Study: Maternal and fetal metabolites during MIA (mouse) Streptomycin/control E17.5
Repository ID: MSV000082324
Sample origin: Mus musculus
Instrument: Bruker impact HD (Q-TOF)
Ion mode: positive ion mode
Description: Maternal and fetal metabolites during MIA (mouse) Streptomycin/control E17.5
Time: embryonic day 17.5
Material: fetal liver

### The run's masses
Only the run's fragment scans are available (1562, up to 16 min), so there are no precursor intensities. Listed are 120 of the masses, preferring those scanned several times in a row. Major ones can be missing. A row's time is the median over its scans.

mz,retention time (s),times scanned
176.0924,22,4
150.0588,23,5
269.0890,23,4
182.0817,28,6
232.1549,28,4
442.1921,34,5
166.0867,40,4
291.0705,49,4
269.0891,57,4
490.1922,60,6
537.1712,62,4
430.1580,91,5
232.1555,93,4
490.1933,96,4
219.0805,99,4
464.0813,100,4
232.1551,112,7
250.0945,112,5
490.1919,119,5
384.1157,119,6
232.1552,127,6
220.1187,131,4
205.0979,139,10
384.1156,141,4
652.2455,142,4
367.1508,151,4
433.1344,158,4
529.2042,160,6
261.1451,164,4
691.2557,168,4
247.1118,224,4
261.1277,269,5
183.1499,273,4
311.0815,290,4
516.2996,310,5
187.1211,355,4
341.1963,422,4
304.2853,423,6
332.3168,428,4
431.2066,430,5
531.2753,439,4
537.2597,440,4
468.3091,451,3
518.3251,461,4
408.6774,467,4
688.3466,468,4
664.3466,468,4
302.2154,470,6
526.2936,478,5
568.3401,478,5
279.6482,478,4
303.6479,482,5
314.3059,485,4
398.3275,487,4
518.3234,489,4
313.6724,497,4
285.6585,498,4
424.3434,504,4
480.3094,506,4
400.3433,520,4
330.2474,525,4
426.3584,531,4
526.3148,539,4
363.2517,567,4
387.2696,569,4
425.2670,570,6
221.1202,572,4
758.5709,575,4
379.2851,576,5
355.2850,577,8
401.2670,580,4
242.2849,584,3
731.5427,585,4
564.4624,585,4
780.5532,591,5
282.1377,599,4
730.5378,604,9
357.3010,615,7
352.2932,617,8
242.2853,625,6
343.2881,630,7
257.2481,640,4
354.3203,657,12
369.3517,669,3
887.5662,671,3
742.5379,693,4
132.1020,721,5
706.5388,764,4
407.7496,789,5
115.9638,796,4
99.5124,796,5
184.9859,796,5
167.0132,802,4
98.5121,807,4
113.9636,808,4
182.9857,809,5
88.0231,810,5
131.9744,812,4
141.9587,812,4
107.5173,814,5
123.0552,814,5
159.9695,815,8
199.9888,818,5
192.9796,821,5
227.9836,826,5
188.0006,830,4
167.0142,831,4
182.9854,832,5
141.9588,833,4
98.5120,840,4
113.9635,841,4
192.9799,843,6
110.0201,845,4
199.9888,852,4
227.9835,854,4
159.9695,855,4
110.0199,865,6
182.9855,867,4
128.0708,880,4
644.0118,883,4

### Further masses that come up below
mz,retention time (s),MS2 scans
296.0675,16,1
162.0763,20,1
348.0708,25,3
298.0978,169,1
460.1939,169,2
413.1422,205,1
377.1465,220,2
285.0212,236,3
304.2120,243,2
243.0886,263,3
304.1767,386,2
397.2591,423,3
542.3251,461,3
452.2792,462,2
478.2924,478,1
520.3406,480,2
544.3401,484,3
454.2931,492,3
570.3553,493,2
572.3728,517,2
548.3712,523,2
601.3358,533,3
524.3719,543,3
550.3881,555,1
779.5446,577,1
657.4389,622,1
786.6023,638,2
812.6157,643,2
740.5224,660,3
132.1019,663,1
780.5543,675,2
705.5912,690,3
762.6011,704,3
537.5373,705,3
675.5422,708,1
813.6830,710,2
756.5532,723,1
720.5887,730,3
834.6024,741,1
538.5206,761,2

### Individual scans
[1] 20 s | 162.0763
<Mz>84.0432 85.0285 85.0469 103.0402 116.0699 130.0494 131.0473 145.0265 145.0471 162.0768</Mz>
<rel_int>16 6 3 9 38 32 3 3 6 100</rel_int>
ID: [M+H]+ of C6H11NO4, probably Glutamic acid gamma methyl ester, COC(=O)CCC(N)C(=O)O. This scan alone may not settle the call. Estimated probability 0.80.
Chance of each structure for C6H11NO4 [M+H]+: Glutamic acid gamma methyl ester, COC(=O)CCC(N)C(=O)O 80%; other 20%
Annotated peaks: 162.0768 = C6H12NO4+ (precursor); 130.0494 = C5H8NO3+ (loss of CH4O); 116.0699 = C5H10NO2+ (loss of CH2O2); 103.0402 = C4H7O3+ (loss of C2H5NO); 85.0285 = C4H5O2+ (loss of C2H7NO2)

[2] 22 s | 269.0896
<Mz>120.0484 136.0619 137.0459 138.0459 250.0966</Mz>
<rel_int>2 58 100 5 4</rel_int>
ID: Best structure, with high confidence: Inosine, O=c1nc[nH]c2c1ncn2C1OC(CO)C(O)C1O (C10H12N4O5, [M+H]+). Estimated probability 0.90. Likely class: Purine nucleosides.
Chance of each structure for C10H12N4O5 [M+H]+: Inosine, O=c1nc[nH]c2c1ncn2C1OC(CO)C(O)C1O 90%; other 10%
Annotated peaks: 137.0459 = C5H5N4O+ (*n1cnc2c(=O)nc[nH]c21)

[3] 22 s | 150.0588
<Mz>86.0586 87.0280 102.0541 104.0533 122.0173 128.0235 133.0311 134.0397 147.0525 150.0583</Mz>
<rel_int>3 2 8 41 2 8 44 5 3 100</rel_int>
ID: [M+H]+ of C5H11NO2S, probably Methionine, CSCCC(N)C(=O)O. Estimated probability 0.89.
Chance of each structure for C5H11NO2S [M+H]+: Methionine, CSCCC(N)C(=O)O 89%; other 11%
Annotated peaks: 150.0583 = C5H12NO2S+ (precursor); 133.0311 = C5H9O2S+ (loss of NH3); 104.0533 = C4H10NS+ (loss of CH2O2)

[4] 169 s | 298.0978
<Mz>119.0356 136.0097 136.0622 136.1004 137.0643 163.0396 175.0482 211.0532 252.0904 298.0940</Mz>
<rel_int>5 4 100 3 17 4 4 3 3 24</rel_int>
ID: Tentatively 5'-methylthioadenosine, CSCC1OC(n2cnc3c(N)ncnc32)C(O)C1O or a related isomer (C11H15N5O3S, [M+H]+). Estimated probability 0.61.
Chance of each structure for C11H15N5O3S [M+H]+: 5'-methylthioadenosine, CSCC1OC(n2cnc3c(N)ncnc32)C(O)C1O 35%; other 65%
Annotated peaks: 298.0940 = C11H16N5O3S+ (precursor); 136.0622 = C5H6N5+; 119.0356 = C5H3N4+

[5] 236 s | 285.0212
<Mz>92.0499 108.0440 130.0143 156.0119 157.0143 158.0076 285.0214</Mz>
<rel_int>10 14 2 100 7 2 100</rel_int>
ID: Level 2: Sulfachloropyridazine | C10H9ClN4O2S | [M+H]+ | Nc1ccc(S(=O)(=O)Nc2ccc(Cl)nn2)cc1 Alternative with the same formula: Sulfaclozine (Nc1ccc(S(=O)(=O)Nc2cncc(Cl)n2)cc1).
Annotated peaks: 285.0214 = C10H10ClN4O2S+ (precursor); 156.0119 = C6H6NO2S+; 108.0440 = C6H6NO+; 92.0499 = C6H6N+

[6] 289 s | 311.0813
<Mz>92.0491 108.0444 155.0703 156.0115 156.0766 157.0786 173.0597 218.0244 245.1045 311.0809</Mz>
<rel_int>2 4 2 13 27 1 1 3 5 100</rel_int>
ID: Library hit: Sulfadimethoxine; C12H14N4O4S; [M+H]+; COc1cc(NS(=O)(=O)c2ccc(N)cc2)nc(OC)n1. Ambiguous: Sulfadoxine (COc1ncnc(NS(=O)(=O)c2ccc(N)cc2)c1OC) fits too.
Annotated peaks: 311.0809 = C12H15N4O4S+ (precursor); 245.1045 = C12H13N4O2+ (loss of H2O2S); 218.0244 = C6H8N3O4S+ (loss of C6H7N); 156.0766 = C6H10N3O2+; 156.0115 = C6H6NO2S+; 155.0703 = C8H11O3+; 108.0444 = C6H6NO+; 92.0491 = C6H6N+

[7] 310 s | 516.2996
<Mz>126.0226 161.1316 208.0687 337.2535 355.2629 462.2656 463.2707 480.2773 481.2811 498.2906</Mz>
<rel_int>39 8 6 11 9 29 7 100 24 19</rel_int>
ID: [M+H]+ of C26H45NO7S. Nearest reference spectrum taurohyocholic acid, CC(CCC(=O)NCCS(=O)(=O)O)C1CCC2C3C(O)C(O)C4CC(O)CCC4(C)C3CCC12C; the fit is partial, so an isomer is as likely. Ambiguous: Taurocholic acid (CC(CCC(=O)NCCS(=O)(=O)O)C1CCC2C3C(O)CC4CC(O)CCC4(C)C3CC(O)C12C) fits too.
Annotated peaks: 498.2906 = C26H44NO6S+ (loss of H2O); 480.2773 = C26H42NO5S+ (loss of 2 H2O); 355.2629 = C24H35O2+; 337.2535 = C24H33O+; 126.0226 = C2H8NO3S+

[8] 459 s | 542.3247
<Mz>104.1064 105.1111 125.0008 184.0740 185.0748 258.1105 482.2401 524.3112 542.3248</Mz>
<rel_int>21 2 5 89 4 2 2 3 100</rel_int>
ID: lysophosphatidylcholine; LPC 20:5; C28H48NO7P; [M+H]+.
Annotated peaks: 542.3248 = C28H49NO7P+ (precursor); 184.0740 = C5H15NO4P+; 125.0008 = C2H6O4P+; 104.1064 = C5H14NO+

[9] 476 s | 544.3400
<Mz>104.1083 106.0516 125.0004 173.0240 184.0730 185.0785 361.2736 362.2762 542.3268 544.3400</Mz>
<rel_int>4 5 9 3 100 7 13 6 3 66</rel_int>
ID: Fragments are those of a lysophosphatidylcholine. Mass fits LPC 20:4, C28H50NO7P, as [M+H]+.
Annotated peaks: 544.3400 = C28H51NO7P+ (precursor); 361.2736 = C23H37O3+; 184.0730 = C5H15NO4P+; 125.0004 = C2H6O4P+

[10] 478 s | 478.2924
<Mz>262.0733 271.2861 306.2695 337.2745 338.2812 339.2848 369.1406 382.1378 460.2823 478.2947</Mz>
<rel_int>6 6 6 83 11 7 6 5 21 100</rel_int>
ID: Fragments are those of a lysophosphatidylethanolamine. Mass fits LPE 18:2, C23H44NO7P, as [M+H]+.
Annotated peaks: 478.2947 = C23H45NO7P+ (precursor); 460.2823 = C23H43NO6P+ (loss of H2O); 338.2812 = C17H41NO3P+; 337.2745 = C21H37O3+

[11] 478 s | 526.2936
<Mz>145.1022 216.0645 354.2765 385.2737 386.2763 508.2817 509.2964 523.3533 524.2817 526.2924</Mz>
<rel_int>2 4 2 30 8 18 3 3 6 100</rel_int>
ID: LPE 22:6, C27H44NO7P, [M+H]+; lysophosphatidylethanolamine by its class-specific fragments. Double-bond position and branching are not determined.
Annotated peaks: 526.2924 = C27H45NO7P+ (precursor); 508.2817 = C27H43NO6P+ (loss of H2O); 385.2737 = C25H37O3+; 216.0645 = C5H15NO6P+; 145.1022 = C11H13+

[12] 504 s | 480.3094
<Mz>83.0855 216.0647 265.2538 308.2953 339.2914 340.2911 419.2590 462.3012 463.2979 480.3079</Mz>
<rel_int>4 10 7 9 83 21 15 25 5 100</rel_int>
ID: [M+H]+ of LPE 18:1, C23H46NO7P (rule-based lipid annotation). The chain is known only by its carbons and double bonds.
Annotated peaks: 480.3079 = C23H47NO7P+ (precursor); 462.3012 = C23H45NO6P+ (loss of H2O); 339.2914 = C21H39O3+; 308.2953 = C20H38NO+; 265.2538 = C18H33O+; 83.0855 = C6H11+

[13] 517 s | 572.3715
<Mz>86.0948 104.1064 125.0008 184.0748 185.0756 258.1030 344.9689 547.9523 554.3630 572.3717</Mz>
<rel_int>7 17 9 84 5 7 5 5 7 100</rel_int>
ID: LPC 22:4, C30H54NO7P, [M+H]+; lysophosphatidylcholine by its class-specific fragments.
Annotated peaks: 572.3717 = C30H55NO7P+ (precursor); 554.3630 = C30H53NO6P+ (loss of H2O); 125.0008 = C2H6O4P+; 104.1064 = C5H14NO+

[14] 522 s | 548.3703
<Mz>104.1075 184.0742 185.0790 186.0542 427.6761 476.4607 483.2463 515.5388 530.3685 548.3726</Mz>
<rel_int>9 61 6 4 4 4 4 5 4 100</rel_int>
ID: Fragments are those of a lysophosphatidylcholine. Mass fits LPC 20:2, C28H54NO7P, as [M+H]+.
Annotated peaks: 548.3726 = C28H55NO7P+ (precursor); 184.0742 = C5H15NO4P+; 104.1075 = C5H14NO+

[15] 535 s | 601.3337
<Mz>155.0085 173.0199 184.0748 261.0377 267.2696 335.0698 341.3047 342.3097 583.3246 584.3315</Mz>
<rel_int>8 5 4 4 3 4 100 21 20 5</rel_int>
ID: [M+H]+ of LPI 18:0, C27H53O12P. Estimated probability 0.94.
Annotated peaks: 583.3246 = C27H52O11P+ (loss of H2O); 341.3047 = C21H41O3+

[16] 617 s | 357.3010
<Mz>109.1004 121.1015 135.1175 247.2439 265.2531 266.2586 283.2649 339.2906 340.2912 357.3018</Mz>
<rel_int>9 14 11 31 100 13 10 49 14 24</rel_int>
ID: MG 18:1, C21H40O4, [M+H]+ (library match).
Annotated peaks: 357.3018 = C21H41O4+ (precursor); 339.2906 = C21H39O3+ (loss of H2O); 283.2649 = C18H35O2+ (loss of C3H6O2); 265.2531 = C18H33O+ (loss of C3H8O3); 135.1175 = C10H15+; 121.1015 = C9H13+

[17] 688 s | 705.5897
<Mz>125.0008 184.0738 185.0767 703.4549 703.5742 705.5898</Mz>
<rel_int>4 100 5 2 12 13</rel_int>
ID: SM 34:0;O2, C39H81N2O6P, [M+H]+; sphingomyelin by its class-specific fragments.
Annotated peaks: 705.5898 = C39H82N2O6P+ (precursor); 184.0738 = C5H15NO4P+; 125.0008 = C2H6O4P+

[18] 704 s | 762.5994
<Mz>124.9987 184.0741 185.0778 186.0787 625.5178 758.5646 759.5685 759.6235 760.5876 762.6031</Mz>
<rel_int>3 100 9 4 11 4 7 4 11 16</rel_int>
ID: Level 3: PC 34:0 | C42H84NO8P | [M+H]+.
Annotated peaks: 762.6031 = C42H85NO8P+ (precursor); 184.0741 = C5H15NO4P+

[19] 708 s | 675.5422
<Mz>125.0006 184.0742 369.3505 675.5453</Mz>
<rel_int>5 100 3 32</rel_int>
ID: SM 32:1;O2, C37H75N2O6P, [M+H]+; sphingomyelin by its class-specific fragments. Only the total of carbons and double bonds is known.
Annotated peaks: 675.5453 = C37H76N2O6P+ (precursor); 184.0742 = C5H15NO4P+; 125.0006 = C2H6O4P+

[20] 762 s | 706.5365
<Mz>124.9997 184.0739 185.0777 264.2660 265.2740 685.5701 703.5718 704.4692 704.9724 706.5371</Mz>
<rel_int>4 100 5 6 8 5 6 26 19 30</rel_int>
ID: [M+H]+ of PC 30:0, C38H76NO8P (rule-based lipid annotation). Only the total of carbons and double bonds is known.
Annotated peaks: 706.5371 = C38H77NO8P+ (precursor); 184.0739 = C5H15NO4P+

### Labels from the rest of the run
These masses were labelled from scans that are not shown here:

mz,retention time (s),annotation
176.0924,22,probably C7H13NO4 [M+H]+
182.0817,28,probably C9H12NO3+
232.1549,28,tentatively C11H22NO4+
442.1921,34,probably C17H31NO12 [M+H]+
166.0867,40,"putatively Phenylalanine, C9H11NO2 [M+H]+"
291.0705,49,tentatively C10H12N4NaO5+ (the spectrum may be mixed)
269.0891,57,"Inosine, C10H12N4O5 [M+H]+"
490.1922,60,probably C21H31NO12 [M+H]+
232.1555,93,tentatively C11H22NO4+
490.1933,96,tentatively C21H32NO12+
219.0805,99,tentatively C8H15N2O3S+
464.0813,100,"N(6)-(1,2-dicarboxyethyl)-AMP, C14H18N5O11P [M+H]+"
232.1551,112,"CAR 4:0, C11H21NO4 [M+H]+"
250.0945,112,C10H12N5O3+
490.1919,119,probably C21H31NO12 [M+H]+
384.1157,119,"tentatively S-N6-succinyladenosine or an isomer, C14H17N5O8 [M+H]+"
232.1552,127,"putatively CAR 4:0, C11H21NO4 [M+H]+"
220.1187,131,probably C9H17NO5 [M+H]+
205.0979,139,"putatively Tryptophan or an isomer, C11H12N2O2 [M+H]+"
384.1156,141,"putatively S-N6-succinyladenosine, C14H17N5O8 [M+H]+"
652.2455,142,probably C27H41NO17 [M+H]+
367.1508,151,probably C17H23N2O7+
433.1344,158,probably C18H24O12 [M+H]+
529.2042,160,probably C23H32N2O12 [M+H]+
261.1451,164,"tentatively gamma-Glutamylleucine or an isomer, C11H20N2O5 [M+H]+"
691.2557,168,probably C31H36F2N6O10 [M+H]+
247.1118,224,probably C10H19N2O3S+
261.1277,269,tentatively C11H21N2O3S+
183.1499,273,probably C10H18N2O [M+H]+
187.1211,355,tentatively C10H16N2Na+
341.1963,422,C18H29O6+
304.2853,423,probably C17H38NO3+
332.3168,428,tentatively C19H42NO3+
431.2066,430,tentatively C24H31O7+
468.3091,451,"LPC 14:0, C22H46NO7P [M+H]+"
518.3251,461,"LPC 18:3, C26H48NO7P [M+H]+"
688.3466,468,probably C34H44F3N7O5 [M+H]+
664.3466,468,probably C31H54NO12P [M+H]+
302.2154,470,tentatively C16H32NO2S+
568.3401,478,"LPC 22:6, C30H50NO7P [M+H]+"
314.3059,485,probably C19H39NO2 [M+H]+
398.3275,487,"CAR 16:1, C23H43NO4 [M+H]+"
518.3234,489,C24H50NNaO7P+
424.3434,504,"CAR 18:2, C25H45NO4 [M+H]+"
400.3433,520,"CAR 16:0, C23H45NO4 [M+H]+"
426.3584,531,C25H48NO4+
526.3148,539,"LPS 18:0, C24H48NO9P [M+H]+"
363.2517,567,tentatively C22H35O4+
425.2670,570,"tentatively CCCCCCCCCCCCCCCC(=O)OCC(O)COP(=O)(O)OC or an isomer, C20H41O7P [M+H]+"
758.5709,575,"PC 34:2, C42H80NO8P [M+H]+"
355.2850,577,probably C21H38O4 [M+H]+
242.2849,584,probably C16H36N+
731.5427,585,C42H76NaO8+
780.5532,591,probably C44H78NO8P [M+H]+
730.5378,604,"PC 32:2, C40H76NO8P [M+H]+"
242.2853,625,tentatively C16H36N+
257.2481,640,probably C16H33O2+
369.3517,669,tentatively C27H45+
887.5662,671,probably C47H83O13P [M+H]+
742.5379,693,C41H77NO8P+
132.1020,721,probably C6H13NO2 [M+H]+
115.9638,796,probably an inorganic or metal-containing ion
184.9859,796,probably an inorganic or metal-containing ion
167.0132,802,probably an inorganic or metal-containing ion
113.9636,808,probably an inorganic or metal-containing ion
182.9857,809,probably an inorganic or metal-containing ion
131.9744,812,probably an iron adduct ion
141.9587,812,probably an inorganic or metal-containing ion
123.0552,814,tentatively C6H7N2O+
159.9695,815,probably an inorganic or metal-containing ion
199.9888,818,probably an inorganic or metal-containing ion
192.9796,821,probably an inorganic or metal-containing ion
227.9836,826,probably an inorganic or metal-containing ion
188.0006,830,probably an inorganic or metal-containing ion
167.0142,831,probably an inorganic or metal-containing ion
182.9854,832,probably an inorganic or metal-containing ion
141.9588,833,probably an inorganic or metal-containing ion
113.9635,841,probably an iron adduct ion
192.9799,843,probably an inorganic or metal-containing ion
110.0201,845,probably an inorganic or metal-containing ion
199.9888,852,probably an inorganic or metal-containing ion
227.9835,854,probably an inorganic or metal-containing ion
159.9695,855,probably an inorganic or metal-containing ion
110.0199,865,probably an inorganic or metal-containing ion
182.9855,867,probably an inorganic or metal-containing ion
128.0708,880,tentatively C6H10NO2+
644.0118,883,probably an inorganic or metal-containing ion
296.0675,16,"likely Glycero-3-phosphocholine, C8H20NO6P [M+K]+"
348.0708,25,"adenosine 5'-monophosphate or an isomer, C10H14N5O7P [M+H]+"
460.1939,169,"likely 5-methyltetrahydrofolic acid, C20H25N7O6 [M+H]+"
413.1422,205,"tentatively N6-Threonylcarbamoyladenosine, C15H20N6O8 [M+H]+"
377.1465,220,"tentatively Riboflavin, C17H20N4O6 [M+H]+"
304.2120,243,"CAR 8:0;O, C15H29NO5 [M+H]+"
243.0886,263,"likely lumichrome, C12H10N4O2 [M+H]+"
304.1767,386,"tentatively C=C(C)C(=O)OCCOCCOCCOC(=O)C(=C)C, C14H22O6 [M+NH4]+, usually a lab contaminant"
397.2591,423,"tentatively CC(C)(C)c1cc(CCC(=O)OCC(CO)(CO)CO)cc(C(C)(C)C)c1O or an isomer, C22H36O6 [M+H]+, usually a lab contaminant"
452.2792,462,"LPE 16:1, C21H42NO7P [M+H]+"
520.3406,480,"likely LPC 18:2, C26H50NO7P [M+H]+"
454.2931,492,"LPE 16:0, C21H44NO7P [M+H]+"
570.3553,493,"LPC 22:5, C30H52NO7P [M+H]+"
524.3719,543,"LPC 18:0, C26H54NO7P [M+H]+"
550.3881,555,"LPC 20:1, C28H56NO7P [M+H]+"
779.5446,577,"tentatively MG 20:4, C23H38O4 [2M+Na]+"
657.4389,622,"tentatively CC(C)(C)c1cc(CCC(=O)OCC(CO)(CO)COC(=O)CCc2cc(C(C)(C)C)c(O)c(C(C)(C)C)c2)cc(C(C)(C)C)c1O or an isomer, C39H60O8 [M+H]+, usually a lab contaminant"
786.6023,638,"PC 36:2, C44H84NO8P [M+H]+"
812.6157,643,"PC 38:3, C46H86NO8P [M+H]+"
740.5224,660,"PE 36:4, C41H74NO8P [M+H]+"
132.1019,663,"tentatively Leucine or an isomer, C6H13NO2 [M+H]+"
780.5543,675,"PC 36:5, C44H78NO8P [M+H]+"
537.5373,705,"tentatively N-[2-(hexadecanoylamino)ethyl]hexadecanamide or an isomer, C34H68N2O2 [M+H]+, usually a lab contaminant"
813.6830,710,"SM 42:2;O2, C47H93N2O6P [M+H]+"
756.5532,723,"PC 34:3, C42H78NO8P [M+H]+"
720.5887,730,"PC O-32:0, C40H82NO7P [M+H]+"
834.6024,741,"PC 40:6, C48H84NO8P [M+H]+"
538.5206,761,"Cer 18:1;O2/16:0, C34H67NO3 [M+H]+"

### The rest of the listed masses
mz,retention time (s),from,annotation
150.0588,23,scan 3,"likely Methionine, C5H11NO2S [M+H]+"
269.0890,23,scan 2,"Inosine, C10H12N4O5 [M+H]+"
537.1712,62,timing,probably [2M+H]+ of the molecule that gives 269.0891 (Inosine)
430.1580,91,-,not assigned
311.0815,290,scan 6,"putatively Sulfadimethoxine or an isomer, C12H14N4O4S [M+H]+, often an added standard"
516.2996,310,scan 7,"tentatively taurohyocholic acid or an isomer, C26H45NO7S [M+H]+"
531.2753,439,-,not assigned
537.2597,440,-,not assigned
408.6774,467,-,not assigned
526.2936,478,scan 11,"LPE 22:6, C27H44NO7P [M+H]+"
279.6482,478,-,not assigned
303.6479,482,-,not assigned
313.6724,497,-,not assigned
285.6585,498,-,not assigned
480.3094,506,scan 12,"LPE 18:1, C23H46NO7P [M+H]+"
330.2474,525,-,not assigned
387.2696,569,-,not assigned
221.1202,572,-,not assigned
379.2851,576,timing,probably [M+H]+ of the molecule that gives 779.5446 (tentatively MG 20:4)
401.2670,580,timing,probably [M+Na]+ of the molecule that gives 779.5446 (tentatively MG 20:4)
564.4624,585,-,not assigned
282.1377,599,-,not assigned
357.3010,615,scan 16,"putatively MG 18:1, C21H40O4 [M+H]+"
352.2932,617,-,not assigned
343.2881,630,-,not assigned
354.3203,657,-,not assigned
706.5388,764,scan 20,"PC 30:0, C38H76NO8P [M+H]+"
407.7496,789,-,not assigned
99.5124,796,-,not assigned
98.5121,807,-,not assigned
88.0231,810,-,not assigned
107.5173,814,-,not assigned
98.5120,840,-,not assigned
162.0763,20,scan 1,"likely Glutamic acid gamma methyl ester, C6H11NO4 [M+H]+"
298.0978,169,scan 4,"tentatively 5'-methylthioadenosine or an isomer, C11H15N5O3S [M+H]+"
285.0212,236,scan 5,"putatively Sulfachloropyridazine or an isomer, C10H9ClN4O2S [M+H]+, often an added standard"
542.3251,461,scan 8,"LPC 20:5, C28H48NO7P [M+H]+"
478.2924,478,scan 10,"LPE 18:2, C23H44NO7P [M+H]+"
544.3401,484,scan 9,"LPC 20:4, C28H50NO7P [M+H]+"
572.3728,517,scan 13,"LPC 22:4, C30H54NO7P [M+H]+"
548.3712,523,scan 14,"LPC 20:2, C28H54NO7P [M+H]+"
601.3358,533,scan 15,"LPI 18:0, C27H53O12P [M+H]+"
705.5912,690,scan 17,"SM 34:0;O2, C39H81N2O6P [M+H]+"
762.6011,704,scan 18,"PC 34:0, C42H84NO8P [M+H]+"
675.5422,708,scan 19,"SM 32:1;O2, C37H75N2O6P [M+H]+"

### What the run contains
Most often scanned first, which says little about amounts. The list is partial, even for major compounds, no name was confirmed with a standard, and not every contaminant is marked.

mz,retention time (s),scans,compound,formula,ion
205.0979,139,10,putatively Tryptophan or an isomer,C11H12N2O2,[M+H]+
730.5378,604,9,PC 32:2,C40H76NO8P,[M+H]+
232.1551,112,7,CAR 4:0,C11H21NO4,[M+H]+
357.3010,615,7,putatively MG 18:1,C21H40O4,[M+H]+
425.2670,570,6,tentatively CCCCCCCCCCCCCCCC(=O)OCC(O)COP(=O)(O)OC or an isomer,C20H41O7P,[M+H]+
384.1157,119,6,tentatively S-N6-succinyladenosine or an isomer,C14H17N5O8,[M+H]+
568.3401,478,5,LPC 22:6,C30H50NO7P,[M+H]+
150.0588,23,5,likely Methionine,C5H11NO2S,[M+H]+
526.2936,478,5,LPE 22:6,C27H44NO7P,[M+H]+
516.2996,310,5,tentatively taurohyocholic acid or an isomer,C26H45NO7S,[M+H]+
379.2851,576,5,tentatively MG 20:4,C23H38O4,probably [M+H]+
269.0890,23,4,Inosine,C10H12N4O5,[M+H]+
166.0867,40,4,putatively Phenylalanine,C9H11NO2,[M+H]+
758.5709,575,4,PC 34:2,C42H80NO8P,[M+H]+
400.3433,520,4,CAR 16:0,C23H45NO4,[M+H]+
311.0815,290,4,"putatively Sulfadimethoxine or an isomer, often an added standard",C12H14N4O4S,[M+H]+
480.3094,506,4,LPE 18:1,C23H46NO7P,[M+H]+
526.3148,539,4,LPS 18:0,C24H48NO9P,[M+H]+
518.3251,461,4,LPC 18:3,C26H48NO7P,[M+H]+
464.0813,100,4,"N(6)-(1,2-dicarboxyethyl)-AMP",C14H18N5O11P,[M+H]+
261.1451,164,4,tentatively gamma-Glutamylleucine or an isomer,C11H20N2O5,[M+H]+
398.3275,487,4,CAR 16:1,C23H43NO4,[M+H]+
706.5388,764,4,PC 30:0,C38H76NO8P,[M+H]+
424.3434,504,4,CAR 18:2,C25H45NO4,[M+H]+
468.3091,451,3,LPC 14:0,C22H46NO7P,[M+H]+
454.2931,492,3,LPE 16:0,C21H44NO7P,[M+H]+
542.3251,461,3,LPC 20:5,C28H48NO7P,[M+H]+
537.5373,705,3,"tentatively N-[2-(hexadecanoylamino)ethyl]hexadecanamide or an isomer, usually a lab contaminant",C34H68N2O2,[M+H]+
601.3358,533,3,LPI 18:0,C27H53O12P,[M+H]+
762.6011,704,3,PC 34:0,C42H84NO8P,[M+H]+
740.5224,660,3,PE 36:4,C41H74NO8P,[M+H]+
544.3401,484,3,LPC 20:4,C28H50NO7P,[M+H]+
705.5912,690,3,SM 34:0;O2,C39H81N2O6P,[M+H]+
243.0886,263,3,likely lumichrome,C12H10N4O2,[M+H]+
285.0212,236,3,"putatively Sulfachloropyridazine or an isomer, often an added standard",C10H9ClN4O2S,[M+H]+
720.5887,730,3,PC O-32:0,C40H82NO7P,[M+H]+
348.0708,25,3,adenosine 5'-monophosphate or an isomer,C10H14N5O7P,[M+H]+
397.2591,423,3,"tentatively CC(C)(C)c1cc(CCC(=O)OCC(CO)(CO)CO)cc(C(C)(C)C)c1O or an isomer, usually a lab contaminant",C22H36O6,[M+H]+
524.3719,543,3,LPC 18:0,C26H54NO7P,[M+H]+
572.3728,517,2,LPC 22:4,C30H54NO7P,[M+H]+
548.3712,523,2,LPC 20:2,C28H54NO7P,[M+H]+
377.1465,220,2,tentatively Riboflavin,C17H20N4O6,[M+H]+
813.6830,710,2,SM 42:2;O2,C47H93N2O6P,[M+H]+
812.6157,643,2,PC 38:3,C46H86NO8P,[M+H]+
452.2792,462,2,LPE 16:1,C21H42NO7P,[M+H]+
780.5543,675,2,PC 36:5,C44H78NO8P,[M+H]+
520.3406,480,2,likely LPC 18:2,C26H50NO7P,[M+H]+
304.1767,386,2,"tentatively C=C(C)C(=O)OCCOCCOCCOC(=O)C(=C)C, usually a lab contaminant",C14H22O6,[M+NH4]+
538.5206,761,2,Cer 18:1;O2/16:0,C34H67NO3,[M+H]+
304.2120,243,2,CAR 8:0;O,C15H29NO5,[M+H]+
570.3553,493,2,LPC 22:5,C30H52NO7P,[M+H]+
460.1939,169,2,likely 5-methyltetrahydrofolic acid,C20H25N7O6,[M+H]+
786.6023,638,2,PC 36:2,C44H84NO8P,[M+H]+
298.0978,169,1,tentatively 5'-methylthioadenosine or an isomer,C11H15N5O3S,[M+H]+
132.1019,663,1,tentatively Leucine or an isomer,C6H13NO2,[M+H]+
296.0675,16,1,likely Glycero-3-phosphocholine,C8H20NO6P,[M+K]+
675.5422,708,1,SM 32:1;O2,C37H75N2O6P,[M+H]+
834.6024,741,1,PC 40:6,C48H84NO8P,[M+H]+
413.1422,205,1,tentatively N6-Threonylcarbamoyladenosine,C15H20N6O8,[M+H]+
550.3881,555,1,LPC 20:1,C28H56NO7P,[M+H]+
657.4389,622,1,"tentatively CC(C)(C)c1cc(CCC(=O)OCC(CO)(CO)COC(=O)CCc2cc(C(C)(C)C)c(O)c(C(C)(C)C)c2)cc(C(C)(C)C)c1O or an isomer, usually a lab contaminant",C39H60O8,[M+H]+
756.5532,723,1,PC 34:3,C42H78NO8P,[M+H]+
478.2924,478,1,LPE 18:2,C23H44NO7P,[M+H]+
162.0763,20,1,likely Glutamic acid gamma methyl ester,C6H11NO4,[M+H]+